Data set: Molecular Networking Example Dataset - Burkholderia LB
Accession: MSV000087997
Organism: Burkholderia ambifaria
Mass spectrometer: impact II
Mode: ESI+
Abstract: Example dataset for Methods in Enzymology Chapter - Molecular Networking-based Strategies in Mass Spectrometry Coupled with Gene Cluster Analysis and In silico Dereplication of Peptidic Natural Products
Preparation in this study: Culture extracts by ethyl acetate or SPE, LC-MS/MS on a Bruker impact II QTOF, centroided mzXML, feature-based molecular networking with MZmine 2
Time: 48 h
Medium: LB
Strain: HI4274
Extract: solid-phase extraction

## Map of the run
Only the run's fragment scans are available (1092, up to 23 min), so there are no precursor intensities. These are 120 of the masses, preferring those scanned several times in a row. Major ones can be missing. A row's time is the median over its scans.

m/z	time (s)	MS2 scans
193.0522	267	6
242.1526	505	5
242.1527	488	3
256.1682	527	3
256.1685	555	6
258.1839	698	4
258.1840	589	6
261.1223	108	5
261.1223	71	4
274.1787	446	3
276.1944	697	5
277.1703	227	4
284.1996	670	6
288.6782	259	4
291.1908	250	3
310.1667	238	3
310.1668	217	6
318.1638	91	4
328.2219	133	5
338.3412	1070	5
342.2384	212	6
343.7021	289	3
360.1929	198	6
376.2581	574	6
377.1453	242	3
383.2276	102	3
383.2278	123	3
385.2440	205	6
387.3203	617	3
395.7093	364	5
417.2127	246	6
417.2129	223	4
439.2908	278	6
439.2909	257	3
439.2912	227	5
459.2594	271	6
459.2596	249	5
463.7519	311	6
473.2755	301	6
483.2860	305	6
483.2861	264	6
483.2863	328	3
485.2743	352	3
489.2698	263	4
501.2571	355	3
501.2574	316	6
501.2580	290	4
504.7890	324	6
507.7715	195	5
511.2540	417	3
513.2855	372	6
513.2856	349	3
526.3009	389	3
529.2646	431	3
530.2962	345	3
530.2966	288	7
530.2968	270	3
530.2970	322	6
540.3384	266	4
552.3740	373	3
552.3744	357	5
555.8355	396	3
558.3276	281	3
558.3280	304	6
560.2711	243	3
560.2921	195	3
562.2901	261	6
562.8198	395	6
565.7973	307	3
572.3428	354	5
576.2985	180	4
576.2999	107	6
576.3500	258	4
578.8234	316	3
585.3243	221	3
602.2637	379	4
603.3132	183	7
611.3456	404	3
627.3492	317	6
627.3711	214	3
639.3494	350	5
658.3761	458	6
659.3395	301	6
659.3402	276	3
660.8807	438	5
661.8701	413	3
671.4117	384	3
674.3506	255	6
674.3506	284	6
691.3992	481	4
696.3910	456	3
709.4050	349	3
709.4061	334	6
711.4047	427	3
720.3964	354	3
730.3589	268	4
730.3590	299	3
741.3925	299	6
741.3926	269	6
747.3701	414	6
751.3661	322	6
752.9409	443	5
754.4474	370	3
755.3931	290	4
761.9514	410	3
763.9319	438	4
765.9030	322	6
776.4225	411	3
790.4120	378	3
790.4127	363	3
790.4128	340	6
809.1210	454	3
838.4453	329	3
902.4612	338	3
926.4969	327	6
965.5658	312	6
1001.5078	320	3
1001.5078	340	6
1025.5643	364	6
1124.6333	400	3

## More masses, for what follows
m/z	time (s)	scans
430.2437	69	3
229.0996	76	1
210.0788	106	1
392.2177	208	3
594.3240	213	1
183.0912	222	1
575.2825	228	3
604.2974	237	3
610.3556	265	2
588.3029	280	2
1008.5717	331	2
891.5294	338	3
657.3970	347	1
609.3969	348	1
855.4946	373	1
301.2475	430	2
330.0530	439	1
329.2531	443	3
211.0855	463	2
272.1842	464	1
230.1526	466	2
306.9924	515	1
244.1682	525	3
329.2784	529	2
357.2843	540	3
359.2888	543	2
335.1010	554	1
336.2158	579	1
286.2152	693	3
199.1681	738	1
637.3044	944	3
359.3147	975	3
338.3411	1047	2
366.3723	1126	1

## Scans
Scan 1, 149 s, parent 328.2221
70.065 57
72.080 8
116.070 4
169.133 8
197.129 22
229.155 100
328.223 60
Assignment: [M+H]+ of C16H29N3O4; a weak lead is Diprotin B, CC(C)CC(NC(=O)C1CCCN1C(=O)C(N)C(C)C)C(=O)O or something close to it. Likely class: Carboxylic acids and derivatives.
Assigned peaks:
328.223 C16H30N3O4+ precursor
229.155 C11H21N2O3+
197.129 C10H17N2O2+
169.133 C9H17N2O+
72.080 C4H10N+
70.065 C4H8N+
Chance of each structure for C16H29N3O4 [M+H]+:
Diprotin B, CC(C)CC(NC(=O)C1CCCN1C(=O)C(N)C(C)C)C(=O)O, p=30%
CCC(C)C(NC(=O)C1CCCN1C(=O)C(N)C(C)C)C(=O)O, p=11%
other, p=59%

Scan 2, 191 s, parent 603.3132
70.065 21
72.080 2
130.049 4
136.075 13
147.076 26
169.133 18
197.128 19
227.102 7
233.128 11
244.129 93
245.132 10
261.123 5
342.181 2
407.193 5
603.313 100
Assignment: [M+H]+ of C29H42N6O8; probably CC(C)C(N)C(=O)N1CCCC1C(=O)NC(Cc1ccc(O)cc1)C(=O)N1CCCC1C(=O)NC(CCC(N)=O)C(=O)O or a near isomer.
Assigned peaks:
603.313 C29H43N6O8+ precursor
261.123 C14H17N2O3+
244.129 C10H18N3O4+
233.128 C13H17N2O2+
197.128 C10H17N2O2+
169.133 C9H17N2O+
147.076 C5H11N2O3+
136.075 C8H10NO+
130.049 C5H8NO3+
70.065 C4H8N+

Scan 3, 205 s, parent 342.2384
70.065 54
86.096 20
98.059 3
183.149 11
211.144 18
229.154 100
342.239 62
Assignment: Level 2: diprotin A | C17H31N3O4 | [M+H]+ | CCC(C)C(N)C(=O)N1CCCC1C(=O)NC(C(=O)O)C(C)CC No standard was run, so an isomer is possible. Belongs to Organic acids and derivatives / Carboxylic acids and derivatives.
Assigned peaks:
342.239 C17H32N3O4+ precursor
229.154 C11H21N2O3+
211.144 C11H19N2O2+
183.149 C10H19N2O+
98.059 C5H8NO+
86.096 C5H12N+
70.065 C4H8N+

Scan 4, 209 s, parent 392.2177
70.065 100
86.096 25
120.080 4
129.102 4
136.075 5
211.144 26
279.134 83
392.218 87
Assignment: [M+H]+ of C20H29N3O5; a weak lead is Ile-Pro-Tyr, CCC(C)C(N)C(=O)N1CCCC1C(=O)NC(Cc1ccc(O)cc1)C(=O)O or something close to it.
Assigned peaks:
392.218 C20H30N3O5+ precursor
279.134 C14H19N2O4+
211.144 C11H19N2O2+
136.075 C8H10NO+
120.080 C8H10N+
86.096 C5H12N+
70.065 C4H8N+
Chance of each structure for C20H29N3O5 [M+H]+:
Ile-Pro-Tyr, CCC(C)C(N)C(=O)N1CCCC1C(=O)NC(Cc1ccc(O)cc1)C(=O)O, p=29%
Leu-Pro-Tyr, CC(C)CC(N)C(=O)N1CCCC1C(=O)NC(Cc1ccc(O)cc1)C(=O)O, p=15%
other, p=56%

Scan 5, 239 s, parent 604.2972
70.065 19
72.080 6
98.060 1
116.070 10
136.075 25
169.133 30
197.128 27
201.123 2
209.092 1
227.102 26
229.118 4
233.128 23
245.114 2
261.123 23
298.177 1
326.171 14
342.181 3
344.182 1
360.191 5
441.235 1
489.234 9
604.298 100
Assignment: [M+H]+ of C29H41N5O9; probably beta-casochemotide-1, CC(C)C(NC(=O)C1CCCN1C(=O)C(N)Cc1ccc(O)cc1)C(=O)NC(CCC(=O)O)C(=O)N1CCCC1C(=O)O or a near isomer. Likely class: Polypeptides.
Assigned peaks:
604.298 C29H42N5O9+ precursor
489.234 C24H33N4O7+
360.191 C19H26N3O4+
261.123 C14H17N2O3+
245.114 C10H17N2O5+
233.128 C13H17N2O2+
229.118 C10H17N2O4+
227.102 C10H15N2O4+
209.092 C10H13N2O3+
201.123 C9H17N2O3+
197.128 C10H17N2O2+
169.133 C9H17N2O+
136.075 C8H10NO+
116.070 C5H10NO2+
98.060 C5H8NO+
72.080 C4H10N+
70.065 C4H8N+

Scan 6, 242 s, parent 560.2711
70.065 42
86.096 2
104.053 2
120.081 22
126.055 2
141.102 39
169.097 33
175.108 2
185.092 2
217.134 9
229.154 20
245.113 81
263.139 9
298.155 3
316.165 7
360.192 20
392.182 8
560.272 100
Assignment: [M+H]+ of C27H37N5O8; probably CC(N)C(=O)N1CCCC1C(=O)NC(Cc1ccccc1)C(=O)N1CCCC1C(=O)NC(CCC(=O)O)C(=O)O or a near isomer.
Assigned peaks:
560.272 C27H38N5O8+ precursor
316.165 C17H22N3O3+
263.139 C14H19N2O3+
245.113 C10H17N2O5+
229.154 C11H21N2O3+
217.134 C13H17N2O+
169.097 C8H13N2O2+
141.102 C7H13N2O+
120.081 C8H10N+
70.065 C4H8N+

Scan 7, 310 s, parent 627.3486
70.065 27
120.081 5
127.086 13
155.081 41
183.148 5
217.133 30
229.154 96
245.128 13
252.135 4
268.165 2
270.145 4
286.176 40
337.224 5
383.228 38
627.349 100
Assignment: [M+H]+ of C32H46N6O7; probably Isoleucine, L-prolyl-phenylalanyl-prolylglycyl-prolyl-, CCC(C)C(NC(=O)C1CCCN1C(=O)CNC(=O)C1CCCN1C(=O)C(Cc1ccccc1)NC(=O)C1CCCN1)C(=O)O or a near isomer. Likely class: Polypeptides.
Assigned peaks:
627.349 C32H47N6O7+ precursor
383.228 C18H31N4O5+
286.176 C13H24N3O4+
270.145 C12H20N3O4+
245.128 C14H17N2O2+
229.154 C11H21N2O3+
217.133 C13H17N2O+
183.148 C10H19N2O+
155.081 C7H11N2O2+
127.086 C6H11N2O+
120.081 C8H10N+
70.065 C4H8N+

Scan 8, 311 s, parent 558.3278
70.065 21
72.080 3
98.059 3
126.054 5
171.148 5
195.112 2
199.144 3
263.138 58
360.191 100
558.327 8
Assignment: [M+H]+ of C29H43N5O6; probably CC(C)C(N)C(=O)NC(C(=O)N1CCCC1C(=O)N1CCCC1C(=O)NC(Cc1ccccc1)C(=O)O)C(C)C or a near isomer. Likely class: Polypeptides.
Assigned peaks:
558.327 C29H44N5O6+ precursor
360.191 C19H26N3O4+
263.138 C14H19N2O3+
171.148 C9H19N2O+
126.054 C6H8NO2+
70.065 C4H8N+

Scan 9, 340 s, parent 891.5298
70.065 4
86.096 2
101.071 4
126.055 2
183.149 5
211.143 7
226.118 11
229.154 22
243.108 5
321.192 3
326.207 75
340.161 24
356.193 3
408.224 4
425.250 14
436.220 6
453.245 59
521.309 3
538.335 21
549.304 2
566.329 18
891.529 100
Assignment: [M+H]+ of C42H70N10O11; a weak lead is CCC(C)C(NC(=O)C(CC(N)=O)NC(=O)C(CCC(N)=O)NC(=O)C1CCCN1C(=O)C(N)CC(C)C)C(=O)N1CCCC1C(=O)N1CCCC1C(=O)NC(CC(C)C)C(=O)O or something close to it.
Assigned peaks:
891.529 C42H71N10O11+ precursor
229.154 C11H21N2O3+
226.118 C10H16N3O3+
211.143 C11H19N2O2+
183.149 C10H19N2O+
101.071 C4H9N2O+
70.065 C4H8N+
Chance of each structure for C42H70N10O11 [M+H]+:
CCC(C)C(NC(=O)C(CC(N)=O)NC(=O)C(CCC(N)=O)NC(=O)C1CCCN1C(=O)C(N)CC(C)C)C(=O)N1CCCC1C(=O)N1CCCC1C(=O)NC(CC(C)C)C(=O)O, p=13%
other, p=87%

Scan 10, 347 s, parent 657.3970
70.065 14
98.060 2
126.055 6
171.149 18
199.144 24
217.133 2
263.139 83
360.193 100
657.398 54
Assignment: [M+H]+ of C34H52N6O7; probably CC(C)C(N)C(=O)NC(C(=O)NC(C(=O)N1CCCC1C(=O)N1CCCC1C(=O)NC(Cc1ccccc1)C(=O)O)C(C)C)C(C)C or a near isomer.
Assigned peaks:
657.398 C34H53N6O7+ precursor
263.139 C14H19N2O3+
199.144 C10H19N2O2+
171.149 C9H19N2O+
126.055 C6H8NO2+
70.065 C4H8N+

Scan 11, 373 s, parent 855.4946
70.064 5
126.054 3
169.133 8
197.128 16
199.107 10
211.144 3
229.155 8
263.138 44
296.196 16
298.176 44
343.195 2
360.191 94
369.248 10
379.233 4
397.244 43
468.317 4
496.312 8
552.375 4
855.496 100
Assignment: [M+H]+ of C43H66N8O10; a weak lead is CC(C)C(NC(=O)C(NC(=O)C1CCCN1C(=O)C(N)C(C)O)C(C)C)C(=O)NC(C(=O)N1CCCC1C(=O)N1CCCC1C(=O)NC(Cc1ccccc1)C(=O)O)C(C)C or something close to it. Likely class: Polypeptides.
Assigned peaks:
855.496 C43H67N8O10+ precursor
296.196 C15H26N3O3+
263.138 C14H19N2O3+
229.155 C11H21N2O3+
199.107 C9H15N2O3+
197.128 C10H17N2O2+
169.133 C9H17N2O+
70.064 C4H8N+

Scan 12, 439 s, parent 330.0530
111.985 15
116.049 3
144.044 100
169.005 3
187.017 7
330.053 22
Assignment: [M+H]+ of C15H11N3O4S, probably Indolokine A3, O=C(O)CNC(=O)c1csc(C(=O)c2c[nH]c3ccccc23)n1. Likely class: Carboxylic acids and derivatives.
Assigned peaks:
330.053 C15H12N3O4S+ precursor
144.044 C9H6NO+
111.985 C4H2NOS+
Chance of each structure for C15H11N3O4S [M+H]+:
Indolokine A3, O=C(O)CNC(=O)c1csc(C(=O)c2c[nH]c3ccccc23)n1, p=78%
other, p=22%

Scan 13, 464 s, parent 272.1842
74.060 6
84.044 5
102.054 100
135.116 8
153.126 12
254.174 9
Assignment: Neutral formula C14H25NO4 ([M+H]+); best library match 3-hydroxy-C10-homoserine lactone, SMILES CCCCCCCC(O)CC(=O)NC1CCOC1=O.
Assigned peaks:
254.174 C14H24NO3+
153.126 C10H17O+
135.116 C10H15+
102.054 C4H8NO2+
84.044 C4H6NO+

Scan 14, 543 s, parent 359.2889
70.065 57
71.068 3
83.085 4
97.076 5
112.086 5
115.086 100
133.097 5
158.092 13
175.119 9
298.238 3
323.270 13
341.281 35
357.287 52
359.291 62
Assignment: [M+H]+ of C19H38N2O4; probably 3-hydroxytetradecanoyl ornithine, CCCCCCCCCCCC(O)CC(=O)NC(CCCN)C(=O)O or a near isomer. Likely class: Carboxylic acids and derivatives.
Assigned peaks:
341.281 C19H37N2O3+
323.270 C19H35N2O2+
133.097 C5H13N2O2+
115.086 C5H11N2O+
97.076 C5H9N2+
70.065 C4H8N+

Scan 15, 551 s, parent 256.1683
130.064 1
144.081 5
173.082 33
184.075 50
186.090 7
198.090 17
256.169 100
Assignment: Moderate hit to 2-(2-Heptenyl)-3-methyl-4-quinolinol, CCCCC=CCc1[nH]c2ccccc2c(=O)c1C; C17H21NO as [M+H]+. The formula is firmer than the structure. Class: Quinolines and derivatives.
Assigned peaks:
256.169 C17H22NO+ precursor
198.090 C13H12NO+
186.090 C12H12NO+
184.075 C12H10NO+
173.082 C11H11NO+•
144.081 C10H10N+
130.064 C9H8N+

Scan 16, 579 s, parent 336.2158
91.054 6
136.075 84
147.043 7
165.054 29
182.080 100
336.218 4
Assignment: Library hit: C10:0 N-Acyl Tyrosine; C19H29NO4; [M+H]+; C(C)CCCCCCCC(=O)NC(Cc1ccc(O)cc1)C(=O)O. Class: Organic acids and derivatives / Carboxylic acids and derivatives.
Assigned peaks:
336.218 C19H30NO4+ precursor
182.080 C9H12NO3+
165.054 C9H9O3+
147.043 C9H7O2+
136.075 C8H10NO+ tyrosine immonium
91.054 C7H7+ benzyl/tropylium

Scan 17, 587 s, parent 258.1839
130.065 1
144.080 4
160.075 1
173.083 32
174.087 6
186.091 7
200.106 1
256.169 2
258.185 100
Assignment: [M+H]+ of HMHQ (C17H23NO); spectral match. c1(=O)c(C)c(CCCCCCC)[nH]c2ccccc12.
Assigned peaks:
258.185 C17H24NO+ precursor
200.106 C13H14NO+
186.091 C12H12NO+
173.083 C11H11NO+•
160.075 C10H10NO+
144.080 C10H10N+
130.065 C9H8N+

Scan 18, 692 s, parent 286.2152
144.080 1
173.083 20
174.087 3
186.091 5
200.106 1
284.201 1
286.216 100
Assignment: [M+H]+ of C19H27NO, probably HMNQ, CCCCCCCCCc1[nH]c2ccccc2c(=O)c1C. Likely class: Quinolines and derivatives.
Assigned peaks:
286.216 C19H28NO+ precursor
186.091 C12H12NO+
173.083 C11H11NO+•
144.080 C10H10N+
Chance of each structure for C19H27NO [M+H]+:
HMNQ, CCCCCCCCCc1[nH]c2ccccc2c(=O)c1C, p=81%
other, p=19%

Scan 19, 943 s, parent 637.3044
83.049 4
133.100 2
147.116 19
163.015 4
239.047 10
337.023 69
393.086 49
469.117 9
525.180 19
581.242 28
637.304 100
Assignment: [M+H]+ of C33H50O8P2; best candidate, uncertain: CC(C)(C)c1ccc(OP2(=O)OCC3(CO2)COP(=O)(Oc2ccc(C(C)(C)C)cc2C(C)(C)C)OC3)c(C(C)(C)C)c1.
Assigned peaks:
637.304 C33H51O8P2+ precursor
581.242 C29H43O8P2+
525.180 C25H35O8P2+
469.117 C21H27O8P2+
393.086 C15H23O8P2+
163.015 C5H8O4P+
147.116 C11H15+
83.049 C5H7O+
Chance of each structure for C33H50O8P2 [M+H]+:
CC(C)(C)c1ccc(OP2(=O)OCC3(CO2)COP(=O)(Oc2ccc(C(C)(C)C)cc2C(C)(C)C)OC3)c(C(C)(C)C)c1, p=64%
other, p=36%

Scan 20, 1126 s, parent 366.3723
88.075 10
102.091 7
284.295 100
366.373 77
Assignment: [M+H]+ of C24H47NO; probably N-cyclohexyloctadecanamide, CCCCCCCCCCCCCCCCCC(=O)NC1CCCCC1 or a near isomer. Likely class: Fatty Acyls.
Assigned peaks:
366.373 C24H48NO+ precursor
284.295 C18H38NO+
102.091 C5H12NO+
88.075 C4H10NO+

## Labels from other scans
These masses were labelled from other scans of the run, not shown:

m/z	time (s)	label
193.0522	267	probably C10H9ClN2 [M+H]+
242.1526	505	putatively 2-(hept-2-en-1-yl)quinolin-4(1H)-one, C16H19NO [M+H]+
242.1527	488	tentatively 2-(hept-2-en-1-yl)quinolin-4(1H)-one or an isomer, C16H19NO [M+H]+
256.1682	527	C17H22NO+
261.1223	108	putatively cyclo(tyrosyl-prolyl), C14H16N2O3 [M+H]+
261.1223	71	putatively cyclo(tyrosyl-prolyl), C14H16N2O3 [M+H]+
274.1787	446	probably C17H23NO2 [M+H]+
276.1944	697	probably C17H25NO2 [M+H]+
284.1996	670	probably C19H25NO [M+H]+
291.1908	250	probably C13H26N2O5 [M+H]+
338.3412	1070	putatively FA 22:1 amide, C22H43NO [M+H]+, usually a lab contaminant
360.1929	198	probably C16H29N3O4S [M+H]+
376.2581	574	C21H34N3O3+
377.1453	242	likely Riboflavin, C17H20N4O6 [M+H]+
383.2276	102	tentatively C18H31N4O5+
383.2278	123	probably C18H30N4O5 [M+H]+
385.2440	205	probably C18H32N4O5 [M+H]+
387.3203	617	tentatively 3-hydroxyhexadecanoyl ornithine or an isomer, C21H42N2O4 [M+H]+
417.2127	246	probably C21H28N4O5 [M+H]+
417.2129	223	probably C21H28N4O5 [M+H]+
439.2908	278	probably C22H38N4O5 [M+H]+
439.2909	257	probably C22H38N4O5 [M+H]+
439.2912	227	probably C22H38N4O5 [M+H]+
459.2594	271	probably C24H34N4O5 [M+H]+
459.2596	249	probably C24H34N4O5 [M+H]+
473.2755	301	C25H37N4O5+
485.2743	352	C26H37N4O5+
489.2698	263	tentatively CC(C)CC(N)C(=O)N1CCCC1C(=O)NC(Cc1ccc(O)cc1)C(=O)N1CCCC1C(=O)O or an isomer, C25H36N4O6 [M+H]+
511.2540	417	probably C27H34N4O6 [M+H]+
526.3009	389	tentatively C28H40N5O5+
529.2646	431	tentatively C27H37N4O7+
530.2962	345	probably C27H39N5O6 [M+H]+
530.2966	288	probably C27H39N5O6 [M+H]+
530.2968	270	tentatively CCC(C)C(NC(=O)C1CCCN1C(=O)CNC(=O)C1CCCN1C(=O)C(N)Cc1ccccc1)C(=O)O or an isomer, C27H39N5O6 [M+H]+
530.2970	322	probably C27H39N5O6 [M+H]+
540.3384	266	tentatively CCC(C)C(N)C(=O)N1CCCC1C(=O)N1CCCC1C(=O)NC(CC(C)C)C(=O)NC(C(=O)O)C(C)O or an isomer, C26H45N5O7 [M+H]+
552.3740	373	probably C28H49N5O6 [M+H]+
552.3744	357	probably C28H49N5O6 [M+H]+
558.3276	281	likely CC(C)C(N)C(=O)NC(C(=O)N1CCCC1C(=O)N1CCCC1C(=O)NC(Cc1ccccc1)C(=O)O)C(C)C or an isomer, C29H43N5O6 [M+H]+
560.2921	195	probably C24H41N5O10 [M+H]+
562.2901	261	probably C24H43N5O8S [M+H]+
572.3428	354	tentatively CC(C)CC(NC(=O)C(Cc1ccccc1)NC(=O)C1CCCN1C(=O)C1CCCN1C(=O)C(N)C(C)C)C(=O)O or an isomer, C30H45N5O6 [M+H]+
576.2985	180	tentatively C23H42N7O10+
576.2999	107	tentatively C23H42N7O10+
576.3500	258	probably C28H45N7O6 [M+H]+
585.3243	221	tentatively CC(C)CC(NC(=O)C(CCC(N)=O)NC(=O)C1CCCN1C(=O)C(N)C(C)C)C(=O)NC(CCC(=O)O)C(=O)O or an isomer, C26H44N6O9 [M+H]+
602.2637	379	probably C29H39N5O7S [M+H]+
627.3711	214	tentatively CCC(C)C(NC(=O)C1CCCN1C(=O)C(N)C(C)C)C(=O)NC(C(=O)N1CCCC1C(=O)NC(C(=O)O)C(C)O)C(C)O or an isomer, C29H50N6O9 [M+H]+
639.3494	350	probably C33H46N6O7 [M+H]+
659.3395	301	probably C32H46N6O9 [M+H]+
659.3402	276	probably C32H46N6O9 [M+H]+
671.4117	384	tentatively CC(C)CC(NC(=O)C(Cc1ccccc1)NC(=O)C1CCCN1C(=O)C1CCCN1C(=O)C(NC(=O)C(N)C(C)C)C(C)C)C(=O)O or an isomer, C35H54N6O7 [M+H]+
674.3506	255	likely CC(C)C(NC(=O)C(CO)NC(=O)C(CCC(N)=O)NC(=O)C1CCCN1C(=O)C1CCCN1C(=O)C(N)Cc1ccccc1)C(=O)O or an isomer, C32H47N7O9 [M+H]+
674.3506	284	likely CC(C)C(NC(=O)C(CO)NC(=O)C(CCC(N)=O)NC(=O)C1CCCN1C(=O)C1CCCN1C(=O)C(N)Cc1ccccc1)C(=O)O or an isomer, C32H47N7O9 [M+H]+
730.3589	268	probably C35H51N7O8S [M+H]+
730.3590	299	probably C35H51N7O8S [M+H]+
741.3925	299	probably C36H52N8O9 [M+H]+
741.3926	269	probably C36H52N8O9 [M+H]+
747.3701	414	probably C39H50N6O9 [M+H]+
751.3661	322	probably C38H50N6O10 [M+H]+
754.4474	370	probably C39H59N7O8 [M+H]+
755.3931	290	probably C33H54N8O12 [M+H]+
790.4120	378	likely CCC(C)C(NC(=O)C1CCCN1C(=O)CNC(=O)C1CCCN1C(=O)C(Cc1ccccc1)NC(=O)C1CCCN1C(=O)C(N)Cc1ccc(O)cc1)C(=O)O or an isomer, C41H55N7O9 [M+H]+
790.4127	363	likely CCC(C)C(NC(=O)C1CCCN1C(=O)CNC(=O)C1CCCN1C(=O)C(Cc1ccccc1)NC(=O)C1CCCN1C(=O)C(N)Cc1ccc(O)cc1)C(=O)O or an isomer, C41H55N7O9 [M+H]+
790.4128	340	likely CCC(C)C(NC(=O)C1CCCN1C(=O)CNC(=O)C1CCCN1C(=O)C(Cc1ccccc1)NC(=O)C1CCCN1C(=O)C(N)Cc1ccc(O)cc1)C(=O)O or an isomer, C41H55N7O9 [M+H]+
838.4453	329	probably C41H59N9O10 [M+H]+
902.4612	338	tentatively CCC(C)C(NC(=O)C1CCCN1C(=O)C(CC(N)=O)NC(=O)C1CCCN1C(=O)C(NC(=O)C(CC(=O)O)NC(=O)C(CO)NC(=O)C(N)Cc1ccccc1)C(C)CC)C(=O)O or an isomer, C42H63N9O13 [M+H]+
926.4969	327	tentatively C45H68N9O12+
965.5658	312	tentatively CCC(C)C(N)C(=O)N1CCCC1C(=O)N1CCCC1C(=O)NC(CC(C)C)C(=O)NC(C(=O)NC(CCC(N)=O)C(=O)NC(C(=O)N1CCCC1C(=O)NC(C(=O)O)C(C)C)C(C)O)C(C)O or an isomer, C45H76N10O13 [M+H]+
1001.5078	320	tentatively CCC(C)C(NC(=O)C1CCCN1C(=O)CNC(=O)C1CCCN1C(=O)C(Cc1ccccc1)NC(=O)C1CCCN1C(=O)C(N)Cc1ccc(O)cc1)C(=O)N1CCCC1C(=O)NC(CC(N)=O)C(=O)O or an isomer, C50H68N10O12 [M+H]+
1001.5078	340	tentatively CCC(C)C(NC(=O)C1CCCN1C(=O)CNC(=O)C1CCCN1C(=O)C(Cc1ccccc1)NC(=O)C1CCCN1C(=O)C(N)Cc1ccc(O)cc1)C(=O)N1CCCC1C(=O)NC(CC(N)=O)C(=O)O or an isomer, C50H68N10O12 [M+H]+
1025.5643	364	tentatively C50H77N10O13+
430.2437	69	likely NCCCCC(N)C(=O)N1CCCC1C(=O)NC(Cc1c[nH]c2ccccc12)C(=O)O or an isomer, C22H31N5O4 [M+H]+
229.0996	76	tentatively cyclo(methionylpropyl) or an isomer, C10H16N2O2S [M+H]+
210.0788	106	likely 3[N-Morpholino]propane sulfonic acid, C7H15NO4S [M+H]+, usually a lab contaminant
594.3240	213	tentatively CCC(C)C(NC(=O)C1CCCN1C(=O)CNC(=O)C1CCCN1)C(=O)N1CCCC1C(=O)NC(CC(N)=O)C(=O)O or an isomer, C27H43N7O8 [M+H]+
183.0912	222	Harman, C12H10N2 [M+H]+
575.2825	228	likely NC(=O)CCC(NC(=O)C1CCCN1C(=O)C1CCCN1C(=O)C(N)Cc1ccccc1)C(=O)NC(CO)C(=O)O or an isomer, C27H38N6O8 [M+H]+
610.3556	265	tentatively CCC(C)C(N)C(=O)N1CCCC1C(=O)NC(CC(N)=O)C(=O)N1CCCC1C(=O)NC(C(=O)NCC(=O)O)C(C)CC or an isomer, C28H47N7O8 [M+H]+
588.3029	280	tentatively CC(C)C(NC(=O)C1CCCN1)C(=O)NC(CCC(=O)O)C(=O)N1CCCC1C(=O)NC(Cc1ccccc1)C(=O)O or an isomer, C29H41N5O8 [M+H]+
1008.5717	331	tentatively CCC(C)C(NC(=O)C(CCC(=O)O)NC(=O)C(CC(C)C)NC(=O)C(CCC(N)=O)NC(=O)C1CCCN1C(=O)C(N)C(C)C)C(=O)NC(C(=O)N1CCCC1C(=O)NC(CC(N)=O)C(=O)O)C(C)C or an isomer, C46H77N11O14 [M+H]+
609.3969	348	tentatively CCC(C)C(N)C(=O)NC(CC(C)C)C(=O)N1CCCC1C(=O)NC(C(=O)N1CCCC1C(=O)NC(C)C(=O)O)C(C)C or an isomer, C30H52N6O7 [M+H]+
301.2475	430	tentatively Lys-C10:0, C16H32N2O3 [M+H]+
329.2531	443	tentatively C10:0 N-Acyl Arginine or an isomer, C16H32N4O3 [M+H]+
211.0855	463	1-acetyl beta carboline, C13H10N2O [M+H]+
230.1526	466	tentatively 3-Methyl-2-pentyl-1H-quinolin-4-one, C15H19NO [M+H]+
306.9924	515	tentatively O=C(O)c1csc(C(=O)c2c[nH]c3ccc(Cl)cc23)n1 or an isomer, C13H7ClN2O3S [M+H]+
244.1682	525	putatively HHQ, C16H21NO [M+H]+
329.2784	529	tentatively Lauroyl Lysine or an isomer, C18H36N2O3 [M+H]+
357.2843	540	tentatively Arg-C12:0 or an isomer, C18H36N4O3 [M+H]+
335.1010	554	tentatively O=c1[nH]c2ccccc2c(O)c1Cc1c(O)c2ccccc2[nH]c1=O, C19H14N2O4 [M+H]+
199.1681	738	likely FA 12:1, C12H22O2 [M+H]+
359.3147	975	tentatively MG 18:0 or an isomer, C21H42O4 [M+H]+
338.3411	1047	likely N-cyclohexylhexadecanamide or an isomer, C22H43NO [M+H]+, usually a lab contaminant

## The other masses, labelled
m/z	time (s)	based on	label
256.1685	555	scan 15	tentatively 2-(2-Heptenyl)-3-methyl-4-quinolinol or an isomer, C17H21NO [M+H]+
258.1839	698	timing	probably [M+H-H2O]+ of the molecule that gives 276.1944 (C17H25NO2)
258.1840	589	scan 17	putatively HMHQ, C17H23NO [M+H]+
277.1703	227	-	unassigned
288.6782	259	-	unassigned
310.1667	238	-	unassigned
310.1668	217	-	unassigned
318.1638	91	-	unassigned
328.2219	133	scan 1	tentatively Diprotin B or an isomer, C16H29N3O4 [M+H]+
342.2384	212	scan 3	putatively diprotin A or an isomer, C17H31N3O4 [M+H]+
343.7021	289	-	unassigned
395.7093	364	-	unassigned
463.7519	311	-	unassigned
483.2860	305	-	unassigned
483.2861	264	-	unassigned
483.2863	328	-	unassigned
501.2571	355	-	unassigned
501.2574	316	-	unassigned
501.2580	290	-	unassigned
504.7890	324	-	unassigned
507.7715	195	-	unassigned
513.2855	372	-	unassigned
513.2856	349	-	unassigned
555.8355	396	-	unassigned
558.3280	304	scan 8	likely CC(C)C(N)C(=O)NC(C(=O)N1CCCC1C(=O)N1CCCC1C(=O)NC(Cc1ccccc1)C(=O)O)C(C)C or an isomer, C29H43N5O6 [M+H]+
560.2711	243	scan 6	likely CC(N)C(=O)N1CCCC1C(=O)NC(Cc1ccccc1)C(=O)N1CCCC1C(=O)NC(CCC(=O)O)C(=O)O or an isomer, C27H37N5O8 [M+H]+
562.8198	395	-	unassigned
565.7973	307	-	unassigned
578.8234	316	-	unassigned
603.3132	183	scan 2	likely CC(C)C(N)C(=O)N1CCCC1C(=O)NC(Cc1ccc(O)cc1)C(=O)N1CCCC1C(=O)NC(CCC(N)=O)C(=O)O or an isomer, C29H42N6O8 [M+H]+
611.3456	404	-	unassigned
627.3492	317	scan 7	likely Isoleucine, L-prolyl-phenylalanyl-prolylglycyl-prolyl- or an isomer, C32H46N6O7 [M+H]+
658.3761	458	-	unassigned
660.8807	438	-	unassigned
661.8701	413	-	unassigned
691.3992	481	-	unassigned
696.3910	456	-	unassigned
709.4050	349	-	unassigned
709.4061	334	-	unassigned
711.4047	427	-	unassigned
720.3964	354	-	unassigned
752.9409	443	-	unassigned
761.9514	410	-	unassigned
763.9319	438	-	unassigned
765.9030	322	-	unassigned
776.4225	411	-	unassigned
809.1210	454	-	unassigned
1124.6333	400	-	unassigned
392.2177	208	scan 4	tentatively Ile-Pro-Tyr or an isomer, C20H29N3O5 [M+H]+
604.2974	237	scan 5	likely beta-casochemotide-1 or an isomer, C29H41N5O9 [M+H]+
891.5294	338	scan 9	tentatively CCC(C)C(NC(=O)C(CC(N)=O)NC(=O)C(CCC(N)=O)NC(=O)C1CCCN1C(=O)C(N)CC(C)C)C(=O)N1CCCC1C(=O)N1CCCC1C(=O)NC(CC(C)C)C(=O)O or an isomer, C42H70N10O11 [M+H]+
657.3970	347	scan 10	likely CC(C)C(N)C(=O)NC(C(=O)NC(C(=O)N1CCCC1C(=O)N1CCCC1C(=O)NC(Cc1ccccc1)C(=O)O)C(C)C)C(C)C or an isomer, C34H52N6O7 [M+H]+
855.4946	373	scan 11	tentatively CC(C)C(NC(=O)C(NC(=O)C1CCCN1C(=O)C(N)C(C)O)C(C)C)C(=O)NC(C(=O)N1CCCC1C(=O)N1CCCC1C(=O)NC(Cc1ccccc1)C(=O)O)C(C)C or an isomer, C43H66N8O10 [M+H]+
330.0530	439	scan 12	likely Indolokine A3, C15H11N3O4S [M+H]+
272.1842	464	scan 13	putatively 3-hydroxy-C10-homoserine lactone, C14H25NO4 [M+H]+
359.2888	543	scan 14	likely 3-hydroxytetradecanoyl ornithine or an isomer, C19H38N2O4 [M+H]+
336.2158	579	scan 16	putatively C10:0 N-Acyl Tyrosine, C19H29NO4 [M+H]+
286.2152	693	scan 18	likely HMNQ, C19H27NO [M+H]+
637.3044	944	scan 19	tentatively CC(C)(C)c1ccc(OP2(=O)OCC3(CO2)COP(=O)(Oc2ccc(C(C)(C)C)cc2C(C)(C)C)OC3)c(C(C)(C)C)c1, C33H50O8P2 [M+H]+, usually a lab contaminant
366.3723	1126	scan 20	likely N-cyclohexyloctadecanamide or an isomer, C24H47NO [M+H]+, usually a lab contaminant

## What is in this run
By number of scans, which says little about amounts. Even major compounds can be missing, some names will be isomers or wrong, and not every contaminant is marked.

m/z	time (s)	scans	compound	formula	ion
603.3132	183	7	likely CC(C)C(N)C(=O)N1CCCC1C(=O)NC(Cc1ccc(O)cc1)C(=O)N1CCCC1C(=O)NC(CCC(N)=O)C(=O)O or an isomer	C29H42N6O8	[M+H]+
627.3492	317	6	likely Isoleucine, L-prolyl-phenylalanyl-prolylglycyl-prolyl- or an isomer	C32H46N6O7	[M+H]+
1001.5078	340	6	tentatively CCC(C)C(NC(=O)C1CCCN1C(=O)CNC(=O)C1CCCN1C(=O)C(Cc1ccccc1)NC(=O)C1CCCN1C(=O)C(N)Cc1ccc(O)cc1)C(=O)N1CCCC1C(=O)NC(CC(N)=O)C(=O)O or an isomer	C50H68N10O12	[M+H]+
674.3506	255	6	likely CC(C)C(NC(=O)C(CO)NC(=O)C(CCC(N)=O)NC(=O)C1CCCN1C(=O)C1CCCN1C(=O)C(N)Cc1ccccc1)C(=O)O or an isomer	C32H47N7O9	[M+H]+
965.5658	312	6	tentatively CCC(C)C(N)C(=O)N1CCCC1C(=O)N1CCCC1C(=O)NC(CC(C)C)C(=O)NC(C(=O)NC(CCC(N)=O)C(=O)NC(C(=O)N1CCCC1C(=O)NC(C(=O)O)C(C)C)C(C)O)C(C)O or an isomer	C45H76N10O13	[M+H]+
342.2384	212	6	putatively diprotin A or an isomer	C17H31N3O4	[M+H]+
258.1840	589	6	putatively HMHQ	C17H23NO	[M+H]+
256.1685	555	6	tentatively 2-(2-Heptenyl)-3-methyl-4-quinolinol or an isomer	C17H21NO	[M+H]+
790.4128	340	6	likely CCC(C)C(NC(=O)C1CCCN1C(=O)CNC(=O)C1CCCN1C(=O)C(Cc1ccccc1)NC(=O)C1CCCN1C(=O)C(N)Cc1ccc(O)cc1)C(=O)O or an isomer	C41H55N7O9	[M+H]+
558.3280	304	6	likely CC(C)C(N)C(=O)NC(C(=O)N1CCCC1C(=O)N1CCCC1C(=O)NC(Cc1ccccc1)C(=O)O)C(C)C or an isomer	C29H43N5O6	[M+H]+
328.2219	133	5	tentatively Diprotin B or an isomer	C16H29N3O4	[M+H]+
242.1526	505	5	putatively 2-(hept-2-en-1-yl)quinolin-4(1H)-one	C16H19NO	[M+H]+
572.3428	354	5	tentatively CC(C)CC(NC(=O)C(Cc1ccccc1)NC(=O)C1CCCN1C(=O)C1CCCN1C(=O)C(N)C(C)C)C(=O)O or an isomer	C30H45N5O6	[M+H]+
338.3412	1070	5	putatively FA 22:1 amide, usually a lab contaminant	C22H43NO	[M+H]+
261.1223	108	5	putatively cyclo(tyrosyl-prolyl)	C14H16N2O3	[M+H]+
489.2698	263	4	tentatively CC(C)CC(N)C(=O)N1CCCC1C(=O)NC(Cc1ccc(O)cc1)C(=O)N1CCCC1C(=O)O or an isomer	C25H36N4O6	[M+H]+
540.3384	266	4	tentatively CCC(C)C(N)C(=O)N1CCCC1C(=O)N1CCCC1C(=O)NC(CC(C)C)C(=O)NC(C(=O)O)C(C)O or an isomer	C26H45N5O7	[M+H]+
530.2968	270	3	tentatively CCC(C)C(NC(=O)C1CCCN1C(=O)CNC(=O)C1CCCN1C(=O)C(N)Cc1ccccc1)C(=O)O or an isomer	C27H39N5O6	[M+H]+
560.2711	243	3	likely CC(N)C(=O)N1CCCC1C(=O)NC(Cc1ccccc1)C(=O)N1CCCC1C(=O)NC(CCC(=O)O)C(=O)O or an isomer	C27H37N5O8	[M+H]+
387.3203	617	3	tentatively 3-hydroxyhexadecanoyl ornithine or an isomer	C21H42N2O4	[M+H]+
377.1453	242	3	likely Riboflavin	C17H20N4O6	[M+H]+
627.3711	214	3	tentatively CCC(C)C(NC(=O)C1CCCN1C(=O)C(N)C(C)C)C(=O)NC(C(=O)N1CCCC1C(=O)NC(C(=O)O)C(C)O)C(C)O or an isomer	C29H50N6O9	[M+H]+
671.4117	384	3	tentatively CC(C)CC(NC(=O)C(Cc1ccccc1)NC(=O)C1CCCN1C(=O)C1CCCN1C(=O)C(NC(=O)C(N)C(C)C)C(C)C)C(=O)O or an isomer	C35H54N6O7	[M+H]+
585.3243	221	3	tentatively CC(C)CC(NC(=O)C(CCC(N)=O)NC(=O)C1CCCN1C(=O)C(N)C(C)C)C(=O)NC(CCC(=O)O)C(=O)O or an isomer	C26H44N6O9	[M+H]+
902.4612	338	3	tentatively CCC(C)C(NC(=O)C1CCCN1C(=O)C(CC(N)=O)NC(=O)C1CCCN1C(=O)C(NC(=O)C(CC(=O)O)NC(=O)C(CO)NC(=O)C(N)Cc1ccccc1)C(C)CC)C(=O)O or an isomer	C42H63N9O13	[M+H]+
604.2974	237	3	likely beta-casochemotide-1 or an isomer	C29H41N5O9	[M+H]+
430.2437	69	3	likely NCCCCC(N)C(=O)N1CCCC1C(=O)NC(Cc1c[nH]c2ccccc12)C(=O)O or an isomer	C22H31N5O4	[M+H]+
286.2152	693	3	likely HMNQ	C19H27NO	[M+H]+
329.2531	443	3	tentatively C10:0 N-Acyl Arginine or an isomer	C16H32N4O3	[M+H]+
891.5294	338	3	tentatively CCC(C)C(NC(=O)C(CC(N)=O)NC(=O)C(CCC(N)=O)NC(=O)C1CCCN1C(=O)C(N)CC(C)C)C(=O)N1CCCC1C(=O)N1CCCC1C(=O)NC(CC(C)C)C(=O)O or an isomer	C42H70N10O11	[M+H]+
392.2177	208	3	tentatively Ile-Pro-Tyr or an isomer	C20H29N3O5	[M+H]+
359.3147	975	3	tentatively MG 18:0 or an isomer	C21H42O4	[M+H]+
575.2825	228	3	likely NC(=O)CCC(NC(=O)C1CCCN1C(=O)C1CCCN1C(=O)C(N)Cc1ccccc1)C(=O)NC(CO)C(=O)O or an isomer	C27H38N6O8	[M+H]+
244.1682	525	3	putatively HHQ	C16H21NO	[M+H]+
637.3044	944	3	tentatively CC(C)(C)c1ccc(OP2(=O)OCC3(CO2)COP(=O)(Oc2ccc(C(C)(C)C)cc2C(C)(C)C)OC3)c(C(C)(C)C)c1, usually a lab contaminant	C33H50O8P2	[M+H]+
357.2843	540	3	tentatively Arg-C12:0 or an isomer	C18H36N4O3	[M+H]+
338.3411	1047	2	likely N-cyclohexylhexadecanamide or an isomer, usually a lab contaminant	C22H43NO	[M+H]+
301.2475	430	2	tentatively Lys-C10:0	C16H32N2O3	[M+H]+
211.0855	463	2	1-acetyl beta carboline	C13H10N2O	[M+H]+
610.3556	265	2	tentatively CCC(C)C(N)C(=O)N1CCCC1C(=O)NC(CC(N)=O)C(=O)N1CCCC1C(=O)NC(C(=O)NCC(=O)O)C(C)CC or an isomer	C28H47N7O8	[M+H]+
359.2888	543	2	likely 3-hydroxytetradecanoyl ornithine or an isomer	C19H38N2O4	[M+H]+
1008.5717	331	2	tentatively CCC(C)C(NC(=O)C(CCC(=O)O)NC(=O)C(CC(C)C)NC(=O)C(CCC(N)=O)NC(=O)C1CCCN1C(=O)C(N)C(C)C)C(=O)NC(C(=O)N1CCCC1C(=O)NC(CC(N)=O)C(=O)O)C(C)C or an isomer	C46H77N11O14	[M+H]+
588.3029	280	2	tentatively CC(C)C(NC(=O)C1CCCN1)C(=O)NC(CCC(=O)O)C(=O)N1CCCC1C(=O)NC(Cc1ccccc1)C(=O)O or an isomer	C29H41N5O8	[M+H]+
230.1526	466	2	tentatively 3-Methyl-2-pentyl-1H-quinolin-4-one	C15H19NO	[M+H]+
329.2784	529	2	tentatively Lauroyl Lysine or an isomer	C18H36N2O3	[M+H]+
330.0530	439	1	likely Indolokine A3	C15H11N3O4S	[M+H]+
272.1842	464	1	putatively 3-hydroxy-C10-homoserine lactone	C14H25NO4	[M+H]+
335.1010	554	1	tentatively O=c1[nH]c2ccccc2c(O)c1Cc1c(O)c2ccccc2[nH]c1=O	C19H14N2O4	[M+H]+
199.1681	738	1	likely FA 12:1	C12H22O2	[M+H]+
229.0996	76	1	tentatively cyclo(methionylpropyl) or an isomer	C10H16N2O2S	[M+H]+
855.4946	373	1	tentatively CC(C)C(NC(=O)C(NC(=O)C1CCCN1C(=O)C(N)C(C)O)C(C)C)C(=O)NC(C(=O)N1CCCC1C(=O)N1CCCC1C(=O)NC(Cc1ccccc1)C(=O)O)C(C)C or an isomer	C43H66N8O10	[M+H]+
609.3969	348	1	tentatively CCC(C)C(N)C(=O)NC(CC(C)C)C(=O)N1CCCC1C(=O)NC(C(=O)N1CCCC1C(=O)NC(C)C(=O)O)C(C)C or an isomer	C30H52N6O7	[M+H]+
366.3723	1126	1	likely N-cyclohexyloctadecanamide or an isomer, usually a lab contaminant	C24H47NO	[M+H]+
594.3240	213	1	tentatively CCC(C)C(NC(=O)C1CCCN1C(=O)CNC(=O)C1CCCN1)C(=O)N1CCCC1C(=O)NC(CC(N)=O)C(=O)O or an isomer	C27H43N7O8	[M+H]+
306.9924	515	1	tentatively O=C(O)c1csc(C(=O)c2c[nH]c3ccc(Cl)cc23)n1 or an isomer	C13H7ClN2O3S	[M+H]+
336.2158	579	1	putatively C10:0 N-Acyl Tyrosine	C19H29NO4	[M+H]+
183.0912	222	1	Harman	C12H10N2	[M+H]+
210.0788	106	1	likely 3[N-Morpholino]propane sulfonic acid, usually a lab contaminant	C7H15NO4S	[M+H]+
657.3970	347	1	likely CC(C)C(N)C(=O)NC(C(=O)NC(C(=O)N1CCCC1C(=O)N1CCCC1C(=O)NC(Cc1ccccc1)C(=O)O)C(C)C)C(C)C or an isomer	C34H52N6O7	[M+H]+